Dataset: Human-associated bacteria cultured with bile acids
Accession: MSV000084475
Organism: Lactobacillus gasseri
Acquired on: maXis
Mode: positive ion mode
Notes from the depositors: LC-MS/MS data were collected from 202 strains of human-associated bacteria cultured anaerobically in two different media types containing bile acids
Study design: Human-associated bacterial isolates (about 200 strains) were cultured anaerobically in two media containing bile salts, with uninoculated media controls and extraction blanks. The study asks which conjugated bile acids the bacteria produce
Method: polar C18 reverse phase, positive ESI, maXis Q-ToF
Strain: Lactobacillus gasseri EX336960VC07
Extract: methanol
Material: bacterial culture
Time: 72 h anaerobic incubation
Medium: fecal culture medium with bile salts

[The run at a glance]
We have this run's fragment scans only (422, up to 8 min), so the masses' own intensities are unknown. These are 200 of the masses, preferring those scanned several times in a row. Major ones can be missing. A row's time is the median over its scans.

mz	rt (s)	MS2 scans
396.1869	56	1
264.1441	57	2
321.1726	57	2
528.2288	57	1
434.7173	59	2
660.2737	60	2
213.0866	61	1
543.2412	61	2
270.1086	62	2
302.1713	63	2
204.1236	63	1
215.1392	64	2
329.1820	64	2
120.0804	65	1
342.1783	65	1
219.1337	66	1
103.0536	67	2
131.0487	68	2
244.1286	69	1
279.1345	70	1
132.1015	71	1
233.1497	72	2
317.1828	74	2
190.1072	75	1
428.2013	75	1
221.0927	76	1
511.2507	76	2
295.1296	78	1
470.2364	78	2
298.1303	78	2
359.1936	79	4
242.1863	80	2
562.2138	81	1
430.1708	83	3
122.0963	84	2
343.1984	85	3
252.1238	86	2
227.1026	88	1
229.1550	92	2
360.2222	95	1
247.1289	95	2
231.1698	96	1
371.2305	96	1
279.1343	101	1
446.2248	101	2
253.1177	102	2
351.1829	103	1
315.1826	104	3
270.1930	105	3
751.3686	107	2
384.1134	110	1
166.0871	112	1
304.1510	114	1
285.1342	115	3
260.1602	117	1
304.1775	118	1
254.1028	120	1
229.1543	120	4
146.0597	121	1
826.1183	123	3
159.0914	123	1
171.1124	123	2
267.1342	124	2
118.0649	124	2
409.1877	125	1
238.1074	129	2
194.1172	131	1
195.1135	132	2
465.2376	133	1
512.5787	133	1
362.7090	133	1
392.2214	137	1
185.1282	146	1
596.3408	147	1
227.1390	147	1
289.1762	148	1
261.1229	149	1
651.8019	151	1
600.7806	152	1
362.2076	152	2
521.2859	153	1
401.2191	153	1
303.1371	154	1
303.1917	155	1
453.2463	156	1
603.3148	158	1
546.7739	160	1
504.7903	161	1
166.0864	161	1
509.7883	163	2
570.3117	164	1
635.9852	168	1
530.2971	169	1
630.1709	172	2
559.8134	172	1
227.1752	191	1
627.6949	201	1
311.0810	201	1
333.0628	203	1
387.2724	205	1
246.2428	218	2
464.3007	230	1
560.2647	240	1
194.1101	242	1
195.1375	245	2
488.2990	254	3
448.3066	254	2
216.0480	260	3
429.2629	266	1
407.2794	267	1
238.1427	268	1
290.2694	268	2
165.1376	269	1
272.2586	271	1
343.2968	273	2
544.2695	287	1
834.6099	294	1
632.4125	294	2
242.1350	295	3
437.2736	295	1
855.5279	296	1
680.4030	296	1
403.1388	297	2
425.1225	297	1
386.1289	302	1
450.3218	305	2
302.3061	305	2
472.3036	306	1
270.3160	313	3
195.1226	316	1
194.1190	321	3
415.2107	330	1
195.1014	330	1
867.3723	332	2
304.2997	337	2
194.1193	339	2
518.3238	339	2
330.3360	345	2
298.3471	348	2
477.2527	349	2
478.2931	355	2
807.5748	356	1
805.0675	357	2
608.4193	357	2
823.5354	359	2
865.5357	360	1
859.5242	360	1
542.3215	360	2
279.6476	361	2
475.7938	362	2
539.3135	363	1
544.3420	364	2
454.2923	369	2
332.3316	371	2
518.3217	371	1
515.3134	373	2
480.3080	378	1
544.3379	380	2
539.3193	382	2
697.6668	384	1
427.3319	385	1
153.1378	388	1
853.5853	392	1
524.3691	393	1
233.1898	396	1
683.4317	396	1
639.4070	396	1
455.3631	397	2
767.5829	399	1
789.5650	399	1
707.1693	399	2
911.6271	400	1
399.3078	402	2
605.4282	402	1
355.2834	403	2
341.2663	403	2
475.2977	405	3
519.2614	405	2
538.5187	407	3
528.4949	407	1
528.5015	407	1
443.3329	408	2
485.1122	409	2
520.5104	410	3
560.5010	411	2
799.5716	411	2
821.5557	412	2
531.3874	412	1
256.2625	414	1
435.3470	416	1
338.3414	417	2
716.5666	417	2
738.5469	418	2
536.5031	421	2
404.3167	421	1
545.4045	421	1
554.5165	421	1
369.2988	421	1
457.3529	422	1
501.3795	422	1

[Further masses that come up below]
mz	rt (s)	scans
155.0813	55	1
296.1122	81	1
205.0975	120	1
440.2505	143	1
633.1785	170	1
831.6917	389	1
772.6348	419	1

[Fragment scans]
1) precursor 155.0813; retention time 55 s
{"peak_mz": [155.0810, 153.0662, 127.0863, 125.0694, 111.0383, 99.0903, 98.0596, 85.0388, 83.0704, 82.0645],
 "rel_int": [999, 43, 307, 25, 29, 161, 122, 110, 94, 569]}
[M+H]+ of C7H10N2O2; probably Cyclo-prolylglycine, O=C1NCC(=O)N2CCCC12 or a near isomer. Estimated probability 0.80. Likely class: Carboxylic acids and derivatives.
Annotated peaks: 82.0645 C5H8N+ (loss of C2H3NO2); 85.0388 C3H5N2O+ (loss of C4H6O); 98.0596 C5H8NO+ (loss of C2H3NO); 127.0863 C6H11N2O+ (loss of CO); 155.0810 C7H11N2O2+ precursor

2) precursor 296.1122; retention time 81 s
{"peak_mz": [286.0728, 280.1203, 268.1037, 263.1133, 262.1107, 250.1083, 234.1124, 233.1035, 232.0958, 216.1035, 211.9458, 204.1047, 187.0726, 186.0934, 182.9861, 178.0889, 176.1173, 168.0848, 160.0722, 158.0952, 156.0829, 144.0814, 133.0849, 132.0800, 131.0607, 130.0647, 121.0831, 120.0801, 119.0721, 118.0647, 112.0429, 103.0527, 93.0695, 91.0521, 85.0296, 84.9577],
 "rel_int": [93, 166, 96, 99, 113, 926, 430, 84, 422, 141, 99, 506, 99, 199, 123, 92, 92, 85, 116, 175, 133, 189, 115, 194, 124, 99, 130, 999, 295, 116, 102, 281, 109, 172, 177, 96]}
Tentatively 2-[[(1R)-1-carboxy-2-phenylethyl]amino]pentanedioic acid, O=C(O)CCC(NC(Cc1ccccc1)C(=O)O)C(=O)O (C14H17NO6, [M+H]+). A better scan would help confirm this. Estimated probability 0.59.
Annotated peaks: 93.0695 C7H9+; 118.0647 C8H8N+; 119.0721 C8H9N+•; 120.0801 C8H10N+; 130.0647 C9H8N+; 132.0800 C9H10N+; 133.0849 C6H13O3+; 144.0814 C10H10N+; 232.0958 C13H14NO3+ (loss of CH2O2 + H2O); 234.1124 C13H16NO3+ (loss of CH2O3); 250.1083 C13H16NO4+ (loss of CH2O2)
Structure candidates for C14H17NO6 [M+H]+, most likely first: 0.59 2-[[(1R)-1-carboxy-2-phenylethyl]amino]pentanedioic acid, O=C(O)CCC(NC(Cc1ccccc1)C(=O)O)C(=O)O; 0.41 something else

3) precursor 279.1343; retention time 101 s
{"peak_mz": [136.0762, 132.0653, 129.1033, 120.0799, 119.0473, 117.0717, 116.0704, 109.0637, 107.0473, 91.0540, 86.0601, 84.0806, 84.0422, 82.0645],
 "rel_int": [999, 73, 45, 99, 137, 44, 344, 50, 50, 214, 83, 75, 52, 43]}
[M+H]+ of C14H18N2O4: tyrosyl-proline, NC(Cc1ccc(O)cc1)C(=O)N1CCCC1C(=O)O, or an isomer much like it. Estimated probability 0.90.
Annotated peaks: 82.0645 C5H8N+; 84.0806 C5H10N+; 86.0601 C4H8NO+; 91.0540 C7H7+; 116.0704 C5H10NO2+; 120.0799 C8H10N+; 132.0653 C5H10NO3+; 136.0762 C8H10NO+

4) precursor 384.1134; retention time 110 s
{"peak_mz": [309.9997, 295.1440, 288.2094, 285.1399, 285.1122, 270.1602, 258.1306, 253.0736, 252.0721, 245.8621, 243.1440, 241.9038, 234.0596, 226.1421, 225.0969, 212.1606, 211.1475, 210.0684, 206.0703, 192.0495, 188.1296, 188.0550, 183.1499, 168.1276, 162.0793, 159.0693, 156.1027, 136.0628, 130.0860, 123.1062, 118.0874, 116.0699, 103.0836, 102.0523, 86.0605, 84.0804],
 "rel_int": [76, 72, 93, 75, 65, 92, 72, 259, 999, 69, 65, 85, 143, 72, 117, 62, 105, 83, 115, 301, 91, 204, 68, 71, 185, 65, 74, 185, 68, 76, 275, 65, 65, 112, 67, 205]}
Tentatively S-N6-succinyladenosine, O=C(O)CC(Nc1ncnc2c1ncn2C1OC(CO)C(O)C1O)C(=O)O (C14H17N5O8, [M+H]+). Estimated probability 0.51.
Annotated peaks: 84.0804 C5H10N+; 86.0605 C4H8NO+; 116.0699 C5H10NO2+; 130.0860 C6H12NO2+; 136.0628 C7H8N2O+•; 156.1027 C8H14NO2+; 162.0793 C9H10N2O+•; 188.0550 C7H10NO5+; 192.0495 C6H10NO6+; 206.0703 C13H8N3+; 252.0721 C9H10N5O4+
Structure candidates for C14H17N5O8 [M+H]+, most likely first: 0.51 S-N6-succinyladenosine, O=C(O)CC(Nc1ncnc2c1ncn2C1OC(CO)C(O)C1O)C(=O)O; 0.49 something else

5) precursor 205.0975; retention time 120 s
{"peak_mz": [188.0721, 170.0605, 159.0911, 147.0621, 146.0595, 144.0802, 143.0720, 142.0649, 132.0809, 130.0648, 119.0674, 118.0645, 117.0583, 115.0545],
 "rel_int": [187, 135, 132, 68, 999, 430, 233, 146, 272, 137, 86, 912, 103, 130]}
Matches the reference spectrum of Tryptophan. Formula C11H12N2O2, ion [M+H]+, structure c1[nH]c2ccccc2c1CC(N)C(=O)O.
Annotated peaks: 115.0545 C9H7+ (loss of C2H6N2O2); 117.0583 C8H7N+•; 118.0645 C8H8N+ (*c1c[nH]c2ccccc12); 130.0648 C9H8N+ indolylmethyl (quinolinium); 132.0809 C9H10N+ (*Cc1c[nH]c2ccccc12); 142.0649 C10H8N+ (loss of CH5NO2); 143.0720 C10H9N+•; 144.0802 C10H10N+ (loss of CH3NO2); 146.0595 C9H8NO+ (loss of C2H5NO); 159.0911 C10H11N2+ tryptophan immonium; 170.0605 C11H8NO+ (loss of H2O + NH3)

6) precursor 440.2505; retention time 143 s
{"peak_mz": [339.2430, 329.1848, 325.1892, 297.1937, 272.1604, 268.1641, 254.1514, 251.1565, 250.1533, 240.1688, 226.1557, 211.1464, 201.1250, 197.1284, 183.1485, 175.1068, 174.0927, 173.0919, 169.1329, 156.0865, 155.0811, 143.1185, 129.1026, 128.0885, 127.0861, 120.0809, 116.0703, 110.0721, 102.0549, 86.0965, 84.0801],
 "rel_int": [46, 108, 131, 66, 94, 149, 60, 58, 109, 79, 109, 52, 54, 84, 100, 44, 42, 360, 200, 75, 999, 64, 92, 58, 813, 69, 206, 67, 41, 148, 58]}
Tentatively CC(C)CC(NC(=O)C1CCCN1C(=O)CN)C(=O)NCC(=O)N1CCCC1C(=O)O or a related isomer (C20H33N5O6, [M+H]+). Estimated probability 0.51.
Annotated peaks: 84.0801 C5H10N+; 86.0965 C5H12N+; 102.0549 C4H8NO2+; 110.0721 C5H8N3+; 116.0703 C5H10NO2+; 120.0809 C8H10N+; 127.0861 C6H11N2O+; 129.1026 C6H13N2O+; 143.1185 C7H15N2O+; 155.0811 C7H11N2O2+; 169.1329 C9H17N2O+; 173.0919 C7H13N2O3+; 175.1068 C7H15N2O3+; 183.1485 C10H19N2O+; 197.1284 C10H17N2O2+; 226.1557 C11H20N3O2+; 268.1641 C13H22N3O3+; 272.1604 C12H22N3O4+; 329.1848 C19H25N2O3+
Structure candidates for C20H33N5O6 [M+H]+, most likely first: 0.39 CC(C)CC(NC(=O)C1CCCN1C(=O)CN)C(=O)NCC(=O)N1CCCC1C(=O)O; 0.15 CCC(C)C(NC(=O)C1CCCN1C(=O)CN)C(=O)NCC(=O)N1CCCC1C(=O)O; 0.46 something else

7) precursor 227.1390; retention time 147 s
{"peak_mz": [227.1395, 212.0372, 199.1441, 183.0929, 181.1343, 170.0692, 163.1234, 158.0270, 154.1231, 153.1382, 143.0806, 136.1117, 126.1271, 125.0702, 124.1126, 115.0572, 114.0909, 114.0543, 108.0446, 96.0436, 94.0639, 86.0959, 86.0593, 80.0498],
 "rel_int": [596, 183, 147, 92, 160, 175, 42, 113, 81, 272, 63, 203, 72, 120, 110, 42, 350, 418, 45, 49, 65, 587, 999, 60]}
Level 3: C11H18N2O3 | [M+H]+ | cyclo(L-Leu-L-4-Hyp) or isomer | CC(C)CC1NC(=O)C2CC(O)CN2C1=O.
Annotated peaks: 80.0498 C5H6N+; 86.0593 C4H8NO+; 86.0959 C5H12N+; 114.0543 C5H8NO2+; 114.0909 C6H12NO+; 124.1126 C8H14N+; 136.1117 C9H14N+ (loss of C2H5NO3); 143.0806 C6H11N2O2+ (loss of C5H8O); 153.1382 C9H17N2+ (loss of C2H2O3); 154.1231 C9H16NO+ (loss of C2H3NO2); 170.0692 C7H10N2O3+•; 181.1343 C10H17N2O+ (loss of CH2O2); 199.1441 C10H19N2O2+ (loss of CO); 227.1395 C11H19N2O3+ precursor

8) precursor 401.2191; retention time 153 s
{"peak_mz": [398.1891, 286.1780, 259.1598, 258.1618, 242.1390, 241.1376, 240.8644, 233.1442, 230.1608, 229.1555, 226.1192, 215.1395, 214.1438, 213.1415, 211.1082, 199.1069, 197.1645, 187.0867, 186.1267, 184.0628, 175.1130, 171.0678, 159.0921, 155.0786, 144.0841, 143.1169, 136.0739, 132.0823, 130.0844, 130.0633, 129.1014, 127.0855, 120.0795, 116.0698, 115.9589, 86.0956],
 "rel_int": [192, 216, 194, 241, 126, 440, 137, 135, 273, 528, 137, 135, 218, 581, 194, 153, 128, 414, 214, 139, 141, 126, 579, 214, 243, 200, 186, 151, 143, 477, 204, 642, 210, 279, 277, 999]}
Tentatively CC(C)C(NC(=O)C(N)Cc1c[nH]c2ccccc12)C(=O)N1CCCC1C(=O)O or a related isomer (C21H28N4O4, [M+H]+). Estimated probability 0.51.
Annotated peaks: 86.0956 C5H12N+; 116.0698 C5H10NO2+; 129.1014 C6H13N2O+; 143.1169 C7H15N2O+; 159.0921 C10H11N2+; 171.0678 C11H9NO+•; 184.0628 C11H8N2O+•; 186.1267 C13H16N+; 187.0867 C11H11N2O+; 197.1645 C11H21N2O+; 199.1069 C9H15N2O3+; 211.1082 C10H15N2O3+; 215.1395 C10H19N2O3+; 226.1192 C10H16N3O3+; 229.1555 C11H21N2O3+; 258.1618 C17H22O2+•; 286.1780 C16H22N4O+•
Structure candidates for C21H28N4O4 [M+H]+, most likely first: 0.39 CC(C)C(NC(=O)C(N)Cc1c[nH]c2ccccc12)C(=O)N1CCCC1C(=O)O; 0.61 something else

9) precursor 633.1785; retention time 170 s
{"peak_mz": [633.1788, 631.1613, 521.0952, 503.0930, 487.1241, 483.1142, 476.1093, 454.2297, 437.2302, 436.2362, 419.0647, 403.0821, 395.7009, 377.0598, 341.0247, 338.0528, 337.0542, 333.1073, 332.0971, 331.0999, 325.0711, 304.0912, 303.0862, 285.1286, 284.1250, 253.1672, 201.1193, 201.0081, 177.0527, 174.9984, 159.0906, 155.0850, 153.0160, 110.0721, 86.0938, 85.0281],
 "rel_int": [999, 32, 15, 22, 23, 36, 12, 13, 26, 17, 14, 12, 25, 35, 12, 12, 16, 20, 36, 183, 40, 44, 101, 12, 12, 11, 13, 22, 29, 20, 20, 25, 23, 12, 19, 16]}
[M+Na]+ of C28H34O15; probably Hesperidin, COc1ccc(C2CC(=O)c3c(O)cc(OC4OC(COC5OC(C)C(O)C(O)C5O)C(O)C(O)C4O)cc3O2)cc1O or a near isomer. Estimated probability 0.86.
Annotated peaks: 85.0281 C4H5O2+; 153.0160 C5H6NaO4+; 155.0850 C12H11+; 177.0527 C8H10NaO3+; 285.1286 C21H17O+; 303.0862 C16H15O6+; 325.0711 C18H13O6+; 331.0999 C12H20NaO9+; 483.1142 C21H23O13+; 487.1241 C24H23O11+; 521.0952 C23H21O14+; 633.1788 C28H34NaO15+ precursor
Structure candidates for C28H34O15 [M+Na]+, most likely first: 0.29 Hesperidin, COc1ccc(C2CC(=O)c3c(O)cc(OC4OC(COC5OC(C)C(O)C(O)C5O)C(O)C(O)C4O)cc3O2)cc1O; 0.10 Neohesperidin, COc1ccc(C2CC(=O)c3c(O)cc(OC4OC(CO)C(O)C(O)C4OC4OC(C)C(O)C(O)C4O)cc3O2)cc1O; 0.04 COc1cc(C2CC(=O)c3c(O)cc(OC4OC(CO)C(O)C(O)C4OC4OC(C)C(O)C(O)C4O)cc3O2)ccc1O; 0.57 something else

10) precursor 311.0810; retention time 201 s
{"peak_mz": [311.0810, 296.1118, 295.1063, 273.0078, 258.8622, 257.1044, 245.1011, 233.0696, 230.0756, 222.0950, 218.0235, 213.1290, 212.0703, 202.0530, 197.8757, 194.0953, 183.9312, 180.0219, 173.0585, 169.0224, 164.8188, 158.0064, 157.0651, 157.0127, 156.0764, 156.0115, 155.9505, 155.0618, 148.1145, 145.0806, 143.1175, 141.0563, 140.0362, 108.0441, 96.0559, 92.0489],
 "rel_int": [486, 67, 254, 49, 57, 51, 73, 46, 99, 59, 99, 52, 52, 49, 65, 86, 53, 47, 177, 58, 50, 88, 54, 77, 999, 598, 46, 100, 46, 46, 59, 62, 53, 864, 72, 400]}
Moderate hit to Sulfadimethoxine, COc1cc(NS(=O)(=O)c2ccc(N)cc2)nc(OC)n1; C12H14N4O4S as [M+H]+. The formula is firmer than the structure. Ambiguous: Sulfadoxine (COc1ncnc(NS(=O)(=O)c2ccc(N)cc2)c1OC) fits too.
Annotated peaks: 92.0489 C6H6N+; 108.0441 C6H6NO+; 156.0115 C6H6NO2S+; 156.0764 C6H10N3O2+; 173.0585 C9H7N3O+•; 218.0235 C6H8N3O4S+ (loss of C6H7N); 311.0810 C12H15N4O4S+ precursor

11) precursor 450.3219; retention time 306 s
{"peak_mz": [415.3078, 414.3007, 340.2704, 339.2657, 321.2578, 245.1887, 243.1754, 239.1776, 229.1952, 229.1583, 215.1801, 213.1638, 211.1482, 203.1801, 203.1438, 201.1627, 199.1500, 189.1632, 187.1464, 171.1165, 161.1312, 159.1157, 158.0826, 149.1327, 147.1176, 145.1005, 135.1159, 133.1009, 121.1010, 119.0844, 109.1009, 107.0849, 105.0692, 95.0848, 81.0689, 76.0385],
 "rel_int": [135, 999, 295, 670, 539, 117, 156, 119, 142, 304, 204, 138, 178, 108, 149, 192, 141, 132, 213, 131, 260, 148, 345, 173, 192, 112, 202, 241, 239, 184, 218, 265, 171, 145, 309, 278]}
Likely Glycoursodeoxycholic acid, CC(CCC(=O)NCC(=O)O)C1CCC2C3C(O)CC4CC(O)CCC4(C)C3CCC12C (C26H43NO5, [M+H]+). Estimated probability 0.80.
Annotated peaks: 76.0385 C2H6NO2+; 81.0689 C6H9+; 95.0848 C7H11+; 105.0692 C8H9+; 107.0849 C8H11+; 109.1009 C8H13+; 121.1010 C9H13+; 133.1009 C10H13+; 135.1159 C10H15+; 145.1005 C11H13+; 147.1176 C11H15+; 149.1327 C11H17+; 171.1165 C13H15+; 189.1632 C14H21+; 201.1627 C15H21+; 203.1438 C14H19O+; 203.1801 C15H23+; 211.1482 C16H19+; 213.1638 C16H21+; 215.1801 C16H23+; 229.1583 C16H21O+; 229.1952 C17H25+; 243.1754 C17H23O+; 245.1887 C17H25O+; 321.2578 C24H33+; 414.3007 C26H40NO3+ (loss of 2 H2O); 415.3078 C26H41NO3+•
Structure candidates for C26H43NO5 [M+H]+, most likely first: 0.80 Glycoursodeoxycholic acid, CC(CCC(=O)NCC(=O)O)C1CCC2C3C(O)CC4CC(O)CCC4(C)C3CCC12C; 0.03 glycodeoxycholic acid, CC(CCC(=O)NCC(=O)O)C1CCC2C3CCC4CC(O)CCC4(C)C3CC(O)C12C; 0.17 something else

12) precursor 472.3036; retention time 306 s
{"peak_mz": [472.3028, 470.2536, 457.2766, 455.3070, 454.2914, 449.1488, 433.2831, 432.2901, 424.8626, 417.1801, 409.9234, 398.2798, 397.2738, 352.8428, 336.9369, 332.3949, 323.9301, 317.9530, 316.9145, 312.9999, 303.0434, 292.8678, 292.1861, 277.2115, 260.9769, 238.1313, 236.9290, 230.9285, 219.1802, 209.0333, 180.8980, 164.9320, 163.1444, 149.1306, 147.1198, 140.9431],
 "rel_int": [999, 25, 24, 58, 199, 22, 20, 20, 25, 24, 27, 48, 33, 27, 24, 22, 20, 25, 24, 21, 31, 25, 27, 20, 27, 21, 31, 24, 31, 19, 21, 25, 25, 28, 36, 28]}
Elutes with scan 11, and together they fit one molecule, C26H43NO5, as [M+H]+ there and [M+Na]+ here. Without that clue: Tentatively glycodeoxycholic acid, CC(CCC(=O)NCC(=O)O)C1CCC2C3CCC4CC(O)CCC4(C)C3CC(O)C12C or a related isomer (C26H43NO5, [M+Na]+).

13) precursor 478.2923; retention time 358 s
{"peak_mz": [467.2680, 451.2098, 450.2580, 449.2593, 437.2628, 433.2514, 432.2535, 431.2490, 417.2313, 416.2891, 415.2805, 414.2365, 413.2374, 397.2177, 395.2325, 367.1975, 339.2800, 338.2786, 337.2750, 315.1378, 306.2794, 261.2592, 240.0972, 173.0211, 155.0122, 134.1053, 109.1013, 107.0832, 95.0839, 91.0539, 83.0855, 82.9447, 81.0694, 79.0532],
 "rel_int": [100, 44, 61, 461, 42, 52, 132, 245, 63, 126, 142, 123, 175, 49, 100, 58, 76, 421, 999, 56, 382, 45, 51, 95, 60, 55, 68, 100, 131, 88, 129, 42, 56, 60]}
Lipid: LPE 18:2 (C23H44NO7P, [M+H]+).
Annotated peaks: 79.0532 C6H7+; 81.0694 C6H9+; 83.0855 C6H11+; 91.0539 C7H7+; 109.1013 C8H13+; 173.0211 C3H10O6P+; 261.2592 C19H33+; 306.2794 C20H36NO+; 337.2750 C21H37O3+; 395.2325 C22H36O4P+; 432.2535 C21H39NO6P+ (loss of C2H6O)

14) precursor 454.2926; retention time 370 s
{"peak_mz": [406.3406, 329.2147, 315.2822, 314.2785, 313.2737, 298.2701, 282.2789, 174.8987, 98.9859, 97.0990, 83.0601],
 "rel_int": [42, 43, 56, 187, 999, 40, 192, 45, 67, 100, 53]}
[M+H]+ of LPE 16:0, C21H44NO7P (rule-based lipid annotation).
Annotated peaks: 282.2789 C18H36NO+; 313.2737 C19H37O3+

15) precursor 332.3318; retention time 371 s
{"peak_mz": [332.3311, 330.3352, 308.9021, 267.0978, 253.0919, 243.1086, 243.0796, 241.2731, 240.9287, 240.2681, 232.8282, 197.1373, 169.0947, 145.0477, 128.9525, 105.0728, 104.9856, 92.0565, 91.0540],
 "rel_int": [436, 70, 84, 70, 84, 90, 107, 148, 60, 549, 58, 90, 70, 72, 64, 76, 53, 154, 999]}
[M]+ of C23H42N; probably Benzyl-dimethyl-tetradecylammonium, CCCCCCCCCCCCCC[N+](C)(C)Cc1ccccc1 or a near isomer. A better scan would help confirm this. Estimated probability 0.83.
Annotated peaks: 91.0540 C7H7+; 240.2681 C16H34N+ (loss of C7H8); 332.3311 C23H42N+ precursor
Structure candidates for C23H42N [M]+, most likely first: 0.35 Benzyl-dimethyl-tetradecylammonium, CCCCCCCCCCCCCC[N+](C)(C)Cc1ccccc1; 0.03 benzyl-dodecyl-methyl-propylazanium, CCCCCCCCCCCC[N+](C)(CCC)Cc1ccccc1; 0.62 something else

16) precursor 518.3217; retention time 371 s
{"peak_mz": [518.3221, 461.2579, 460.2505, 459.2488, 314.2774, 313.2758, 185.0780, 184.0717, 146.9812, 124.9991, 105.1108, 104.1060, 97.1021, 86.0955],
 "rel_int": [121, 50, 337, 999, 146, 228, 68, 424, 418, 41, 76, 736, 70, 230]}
Tentative: LPC 16:0 (C24H50NO7P, [M+Na]+). The spectrum gives chain length, not branching or attachment site.
Annotated peaks: 86.0955 C5H12N+; 97.1021 C7H13+; 104.1060 C5H14NO+; 146.9812 C2H5NaO4P+; 459.2488 C21H41NaO7P+ (loss of C3H9N); 518.3221 C24H50NNaO7P+ precursor

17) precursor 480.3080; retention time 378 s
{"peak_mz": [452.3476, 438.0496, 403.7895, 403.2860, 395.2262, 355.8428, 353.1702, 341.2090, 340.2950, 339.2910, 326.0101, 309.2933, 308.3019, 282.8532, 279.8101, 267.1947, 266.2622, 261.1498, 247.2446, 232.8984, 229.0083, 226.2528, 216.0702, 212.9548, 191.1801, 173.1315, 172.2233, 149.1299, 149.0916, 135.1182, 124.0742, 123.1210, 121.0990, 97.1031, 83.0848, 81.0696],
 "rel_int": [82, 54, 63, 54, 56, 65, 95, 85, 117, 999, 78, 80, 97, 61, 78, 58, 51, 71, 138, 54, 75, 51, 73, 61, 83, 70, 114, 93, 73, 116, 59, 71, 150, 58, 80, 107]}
lysophosphatidylethanolamine; LPE 18:1; C23H46NO7P; [M+H]+.
Annotated peaks: 81.0696 C6H9+; 83.0848 C6H11+; 173.1315 C13H17+; 191.1801 C14H23+; 226.2528 C15H32N+; 261.1498 C16H21O3+; 267.1947 C16H27O3+; 339.2910 C21H39O3+; 341.2090 C15H34O6P+; 353.1702 C15H30O7P+

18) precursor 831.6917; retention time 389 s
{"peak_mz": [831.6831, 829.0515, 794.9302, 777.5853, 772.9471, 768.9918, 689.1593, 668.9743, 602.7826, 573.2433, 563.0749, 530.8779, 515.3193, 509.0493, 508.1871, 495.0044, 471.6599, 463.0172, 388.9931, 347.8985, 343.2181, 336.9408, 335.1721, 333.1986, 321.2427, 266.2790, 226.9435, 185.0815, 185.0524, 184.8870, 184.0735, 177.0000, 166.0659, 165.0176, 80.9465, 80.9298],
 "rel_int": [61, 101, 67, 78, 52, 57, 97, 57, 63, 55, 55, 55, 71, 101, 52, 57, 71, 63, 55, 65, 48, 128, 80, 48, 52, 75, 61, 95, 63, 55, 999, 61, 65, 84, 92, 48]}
Tentatively the lipid SM 42:1;O3 (C47H95N2O7P, [M+H]+). A better scan would help confirm this. Estimated probability 0.69.
Annotated peaks: 165.0176 C8H5O4+; 166.0659 C12H8N+; 184.0735 C5H15NO4P+; 185.0815 C9H13O4+; 321.2427 C20H33O3+; 335.1721 C14H28N2O5P+

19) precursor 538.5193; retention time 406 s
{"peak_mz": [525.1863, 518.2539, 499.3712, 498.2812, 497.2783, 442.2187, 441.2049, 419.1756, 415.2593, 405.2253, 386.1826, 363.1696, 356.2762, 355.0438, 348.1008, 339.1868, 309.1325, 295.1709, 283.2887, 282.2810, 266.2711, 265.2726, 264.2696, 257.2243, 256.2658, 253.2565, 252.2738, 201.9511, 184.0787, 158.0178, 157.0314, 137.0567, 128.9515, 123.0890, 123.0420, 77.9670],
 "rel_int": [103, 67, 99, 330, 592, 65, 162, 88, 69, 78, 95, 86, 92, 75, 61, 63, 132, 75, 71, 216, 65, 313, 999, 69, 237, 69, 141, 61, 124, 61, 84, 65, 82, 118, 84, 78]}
The fragments point to ceramide: Cer 18:1;O2/16:0, C34H67NO3, [M+H]+.
Annotated peaks: 264.2696 C18H34N+

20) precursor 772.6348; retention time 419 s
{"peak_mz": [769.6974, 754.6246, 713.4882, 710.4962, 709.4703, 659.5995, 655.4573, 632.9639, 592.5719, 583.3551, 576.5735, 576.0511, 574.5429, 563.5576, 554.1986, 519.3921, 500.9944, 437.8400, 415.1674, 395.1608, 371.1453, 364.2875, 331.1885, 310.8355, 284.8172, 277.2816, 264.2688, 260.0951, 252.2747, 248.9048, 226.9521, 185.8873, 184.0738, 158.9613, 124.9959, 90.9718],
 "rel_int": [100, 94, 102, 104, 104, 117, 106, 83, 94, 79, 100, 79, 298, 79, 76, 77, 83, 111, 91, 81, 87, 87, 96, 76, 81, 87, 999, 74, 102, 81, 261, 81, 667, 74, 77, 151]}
Tentatively the lipid SM 38:3;O2 (C43H83N2O6P, [M+NH4]+). Estimated probability 0.69.
Annotated peaks: 184.0738 C5H15NO4P+; 264.2688 C18H34N+; 519.3921 C27H56N2O5P+; 563.5576 C41H71+; 576.5735 C38H74NO2+; 754.6246 C43H85N3O5P+ (loss of H2O)

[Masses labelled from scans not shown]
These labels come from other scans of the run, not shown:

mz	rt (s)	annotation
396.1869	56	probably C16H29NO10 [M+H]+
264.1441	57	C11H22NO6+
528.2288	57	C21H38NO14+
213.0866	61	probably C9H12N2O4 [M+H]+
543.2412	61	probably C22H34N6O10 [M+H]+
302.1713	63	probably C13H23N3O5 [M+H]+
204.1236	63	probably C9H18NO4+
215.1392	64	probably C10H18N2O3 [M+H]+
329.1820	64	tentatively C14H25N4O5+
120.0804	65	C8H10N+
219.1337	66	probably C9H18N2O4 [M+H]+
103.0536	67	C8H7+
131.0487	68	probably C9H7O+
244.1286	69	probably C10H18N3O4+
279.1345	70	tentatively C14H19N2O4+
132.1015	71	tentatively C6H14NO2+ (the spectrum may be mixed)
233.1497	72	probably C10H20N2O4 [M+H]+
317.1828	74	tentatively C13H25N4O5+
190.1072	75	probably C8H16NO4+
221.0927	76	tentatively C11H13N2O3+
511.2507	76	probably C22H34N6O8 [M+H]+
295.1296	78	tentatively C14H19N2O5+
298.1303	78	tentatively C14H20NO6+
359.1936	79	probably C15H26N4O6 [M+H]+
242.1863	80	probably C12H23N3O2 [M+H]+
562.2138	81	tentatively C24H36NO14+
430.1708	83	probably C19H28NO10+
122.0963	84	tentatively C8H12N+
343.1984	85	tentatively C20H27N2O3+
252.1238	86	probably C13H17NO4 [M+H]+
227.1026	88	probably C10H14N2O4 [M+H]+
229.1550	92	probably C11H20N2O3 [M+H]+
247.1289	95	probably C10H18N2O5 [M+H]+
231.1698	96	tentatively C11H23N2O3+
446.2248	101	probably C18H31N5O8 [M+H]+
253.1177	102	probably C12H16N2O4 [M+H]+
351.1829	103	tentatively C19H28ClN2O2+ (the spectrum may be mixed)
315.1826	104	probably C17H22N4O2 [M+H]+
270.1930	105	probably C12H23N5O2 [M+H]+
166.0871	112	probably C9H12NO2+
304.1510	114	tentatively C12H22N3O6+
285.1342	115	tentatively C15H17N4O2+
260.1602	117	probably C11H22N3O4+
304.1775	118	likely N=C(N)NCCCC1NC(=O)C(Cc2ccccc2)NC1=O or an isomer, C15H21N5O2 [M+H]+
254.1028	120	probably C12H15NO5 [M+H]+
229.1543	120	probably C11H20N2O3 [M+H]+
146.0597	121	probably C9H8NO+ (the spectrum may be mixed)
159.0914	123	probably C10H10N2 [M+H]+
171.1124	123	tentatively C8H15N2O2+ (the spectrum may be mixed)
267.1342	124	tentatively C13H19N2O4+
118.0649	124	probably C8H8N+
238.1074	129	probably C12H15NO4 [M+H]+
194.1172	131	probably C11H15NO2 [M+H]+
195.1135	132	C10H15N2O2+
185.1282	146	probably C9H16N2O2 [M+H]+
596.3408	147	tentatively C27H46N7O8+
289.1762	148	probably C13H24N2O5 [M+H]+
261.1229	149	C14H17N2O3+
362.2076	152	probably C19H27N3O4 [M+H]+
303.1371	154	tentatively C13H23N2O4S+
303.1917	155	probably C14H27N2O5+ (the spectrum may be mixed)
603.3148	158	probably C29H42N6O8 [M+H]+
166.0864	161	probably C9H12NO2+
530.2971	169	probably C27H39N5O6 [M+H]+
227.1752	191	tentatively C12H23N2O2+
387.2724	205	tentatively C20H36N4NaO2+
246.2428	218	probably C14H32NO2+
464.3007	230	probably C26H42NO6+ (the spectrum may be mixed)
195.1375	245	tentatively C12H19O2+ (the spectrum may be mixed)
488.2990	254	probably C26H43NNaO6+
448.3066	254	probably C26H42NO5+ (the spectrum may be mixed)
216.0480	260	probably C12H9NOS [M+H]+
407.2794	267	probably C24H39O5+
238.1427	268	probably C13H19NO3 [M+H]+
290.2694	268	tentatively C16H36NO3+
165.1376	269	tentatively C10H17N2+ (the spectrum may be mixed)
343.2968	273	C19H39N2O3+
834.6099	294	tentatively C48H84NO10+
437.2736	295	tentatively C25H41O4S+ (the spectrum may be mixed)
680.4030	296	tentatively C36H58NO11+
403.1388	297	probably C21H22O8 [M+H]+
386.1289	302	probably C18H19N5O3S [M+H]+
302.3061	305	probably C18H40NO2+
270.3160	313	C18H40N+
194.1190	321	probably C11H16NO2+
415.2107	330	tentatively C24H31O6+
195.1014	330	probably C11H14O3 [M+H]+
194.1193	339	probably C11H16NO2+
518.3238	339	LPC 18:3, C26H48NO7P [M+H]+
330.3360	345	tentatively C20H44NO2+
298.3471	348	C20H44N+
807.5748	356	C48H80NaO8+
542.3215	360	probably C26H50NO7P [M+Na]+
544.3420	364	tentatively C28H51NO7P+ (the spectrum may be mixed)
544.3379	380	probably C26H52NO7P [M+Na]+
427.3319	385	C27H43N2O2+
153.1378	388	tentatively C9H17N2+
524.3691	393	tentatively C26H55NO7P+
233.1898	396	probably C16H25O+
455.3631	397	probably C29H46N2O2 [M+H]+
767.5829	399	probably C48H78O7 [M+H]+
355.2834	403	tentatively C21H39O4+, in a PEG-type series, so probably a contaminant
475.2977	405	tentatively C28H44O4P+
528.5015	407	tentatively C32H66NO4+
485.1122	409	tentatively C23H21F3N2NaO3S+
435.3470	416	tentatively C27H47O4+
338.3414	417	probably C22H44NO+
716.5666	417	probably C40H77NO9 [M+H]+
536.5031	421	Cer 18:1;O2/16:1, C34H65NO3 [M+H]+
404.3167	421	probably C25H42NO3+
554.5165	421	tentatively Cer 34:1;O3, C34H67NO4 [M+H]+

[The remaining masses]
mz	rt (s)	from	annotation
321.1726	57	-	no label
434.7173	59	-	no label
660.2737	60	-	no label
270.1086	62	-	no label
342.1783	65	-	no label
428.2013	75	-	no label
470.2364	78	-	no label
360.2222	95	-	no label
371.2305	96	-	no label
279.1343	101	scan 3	tyrosyl-proline or an isomer, C14H18N2O4 [M+H]+
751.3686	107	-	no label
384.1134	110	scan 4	tentatively S-N6-succinyladenosine, C14H17N5O8 [M+H]+
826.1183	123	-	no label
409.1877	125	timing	probably [2M+H]+ of the molecule that gives 205.0975 (putatively Tryptophan)
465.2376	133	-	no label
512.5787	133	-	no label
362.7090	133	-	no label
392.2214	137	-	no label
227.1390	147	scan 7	tentatively cyclo(L-Leu-L-4-Hyp) or an isomer, C11H18N2O3 [M+H]+
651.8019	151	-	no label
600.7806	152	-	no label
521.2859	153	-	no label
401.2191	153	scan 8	tentatively CC(C)C(NC(=O)C(N)Cc1c[nH]c2ccccc12)C(=O)N1CCCC1C(=O)O or an isomer, C21H28N4O4 [M+H]+
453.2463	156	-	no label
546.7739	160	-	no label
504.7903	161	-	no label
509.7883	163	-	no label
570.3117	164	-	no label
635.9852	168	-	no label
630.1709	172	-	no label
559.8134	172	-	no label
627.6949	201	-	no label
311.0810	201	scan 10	tentatively Sulfadimethoxine or an isomer, C12H14N4O4S [M+H]+, often an added standard
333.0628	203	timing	probably [M+Na]+ of the molecule that gives 311.0810 (tentatively Sulfadimethoxine or an isomer), often an added standard
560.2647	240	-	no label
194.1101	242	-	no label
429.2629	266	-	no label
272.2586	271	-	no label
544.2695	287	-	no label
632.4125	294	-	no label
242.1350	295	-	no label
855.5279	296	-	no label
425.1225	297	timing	probably [M+Na]+ of the molecule that gives 403.1388 (C21H22O8)
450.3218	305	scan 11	likely Glycoursodeoxycholic acid, C26H43NO5 [M+H]+
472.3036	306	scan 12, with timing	tentatively glycodeoxycholic acid or an isomer, C26H43NO5 [M+Na]+, though it may just be [M+Na]+ of the molecule that gives 450.3218 (likely Glycoursodeoxycholic acid)
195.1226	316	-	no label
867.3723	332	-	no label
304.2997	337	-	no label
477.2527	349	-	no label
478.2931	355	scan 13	LPE 18:2, C23H44NO7P [M+H]+
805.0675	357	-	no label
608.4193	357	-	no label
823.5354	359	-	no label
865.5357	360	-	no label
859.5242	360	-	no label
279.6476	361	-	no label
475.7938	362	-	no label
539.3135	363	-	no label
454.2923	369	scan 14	LPE 16:0, C21H44NO7P [M+H]+
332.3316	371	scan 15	likely Benzyl-dimethyl-tetradecylammonium or an isomer, C23H42N [M]+, usually a lab contaminant
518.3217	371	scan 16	tentatively LPC 16:0 or an isomer, C24H50NO7P [M+Na]+
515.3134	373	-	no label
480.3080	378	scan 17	LPE 18:1, C23H46NO7P [M+H]+
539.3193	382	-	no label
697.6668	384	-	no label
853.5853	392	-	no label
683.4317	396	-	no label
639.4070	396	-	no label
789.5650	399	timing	probably [M+Na]+ of the molecule that gives 767.5829 (C48H78O7)
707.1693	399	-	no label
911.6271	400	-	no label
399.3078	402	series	likely a PEG-type polymer or detergent, one of a series with steps of C2H4O
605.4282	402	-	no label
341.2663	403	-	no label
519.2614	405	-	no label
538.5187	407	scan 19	Cer 18:1;O2/16:0, C34H67NO3 [M+H]+
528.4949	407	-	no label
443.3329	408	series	likely a PEG-type polymer or detergent, one of a series with steps of C2H4O
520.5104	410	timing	probably [M+H-H2O]+ of the molecule that gives 538.5187 (Cer 18:1;O2/16:0)
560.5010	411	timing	probably [M+Na]+ of the molecule that gives 538.5187 (Cer 18:1;O2/16:0)
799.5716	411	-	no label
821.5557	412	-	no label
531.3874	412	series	likely a PEG-type polymer or detergent, one of a series with steps of C2H4O
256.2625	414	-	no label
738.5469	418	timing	probably [M+Na]+ of the molecule that gives 716.5666 (C40H77NO9)
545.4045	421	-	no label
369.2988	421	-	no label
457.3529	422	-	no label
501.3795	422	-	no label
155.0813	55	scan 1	likely Cyclo-prolylglycine or an isomer, C7H10N2O2 [M+H]+
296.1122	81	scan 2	tentatively 2-[[(1R)-1-carboxy-2-phenylethyl]amino]pentanedioic acid, C14H17NO6 [M+H]+
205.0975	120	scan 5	putatively Tryptophan, C11H12N2O2 [M+H]+
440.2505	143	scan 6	tentatively CC(C)CC(NC(=O)C1CCCN1C(=O)CN)C(=O)NCC(=O)N1CCCC1C(=O)O or an isomer, C20H33N5O6 [M+H]+
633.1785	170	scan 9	likely Hesperidin or an isomer, C28H34O15 [M+Na]+
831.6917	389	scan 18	tentatively SM 42:1;O3, C47H95N2O7P [M+H]+
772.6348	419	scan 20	tentatively SM 38:3;O2, C43H83N2O6P [M+NH4]+

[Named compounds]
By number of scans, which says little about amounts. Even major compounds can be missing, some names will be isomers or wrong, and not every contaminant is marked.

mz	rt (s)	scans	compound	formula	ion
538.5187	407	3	Cer 18:1;O2/16:0	C34H67NO3	[M+H]+
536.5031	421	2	Cer 18:1;O2/16:1	C34H65NO3	[M+H]+
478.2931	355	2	LPE 18:2	C23H44NO7P	[M+H]+
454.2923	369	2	LPE 16:0	C21H44NO7P	[M+H]+
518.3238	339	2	LPC 18:3	C26H48NO7P	[M+H]+
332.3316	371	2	likely Benzyl-dimethyl-tetradecylammonium or an isomer, usually a lab contaminant	C23H42N	[M]+
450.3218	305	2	likely Glycoursodeoxycholic acid	C26H43NO5	[M+H]+
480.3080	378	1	LPE 18:1	C23H46NO7P	[M+H]+
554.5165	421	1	tentatively Cer 34:1;O3	C34H67NO4	[M+H]+
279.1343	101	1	tyrosyl-proline or an isomer	C14H18N2O4	[M+H]+
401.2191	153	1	tentatively CC(C)C(NC(=O)C(N)Cc1c[nH]c2ccccc12)C(=O)N1CCCC1C(=O)O or an isomer	C21H28N4O4	[M+H]+
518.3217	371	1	tentatively LPC 16:0 or an isomer	C24H50NO7P	[M+Na]+
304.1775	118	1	likely N=C(N)NCCCC1NC(=O)C(Cc2ccccc2)NC1=O or an isomer	C15H21N5O2	[M+H]+
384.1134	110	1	tentatively S-N6-succinyladenosine	C14H17N5O8	[M+H]+
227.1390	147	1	tentatively cyclo(L-Leu-L-4-Hyp) or an isomer	C11H18N2O3	[M+H]+
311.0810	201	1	tentatively Sulfadimethoxine or an isomer, often an added standard	C12H14N4O4S	[M+H]+
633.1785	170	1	likely Hesperidin or an isomer	C28H34O15	[M+Na]+
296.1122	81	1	tentatively 2-[[(1R)-1-carboxy-2-phenylethyl]amino]pentanedioic acid	C14H17NO6	[M+H]+
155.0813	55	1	likely Cyclo-prolylglycine or an isomer	C7H10N2O2	[M+H]+
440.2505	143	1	tentatively CC(C)CC(NC(=O)C1CCCN1C(=O)CN)C(=O)NCC(=O)N1CCCC1C(=O)O or an isomer	C20H33N5O6	[M+H]+
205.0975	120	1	putatively Tryptophan	C11H12N2O2	[M+H]+
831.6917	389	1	tentatively SM 42:1;O3	C47H95N2O7P	[M+H]+
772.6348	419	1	tentatively SM 38:3;O2	C43H83N2O6P	[M+NH4]+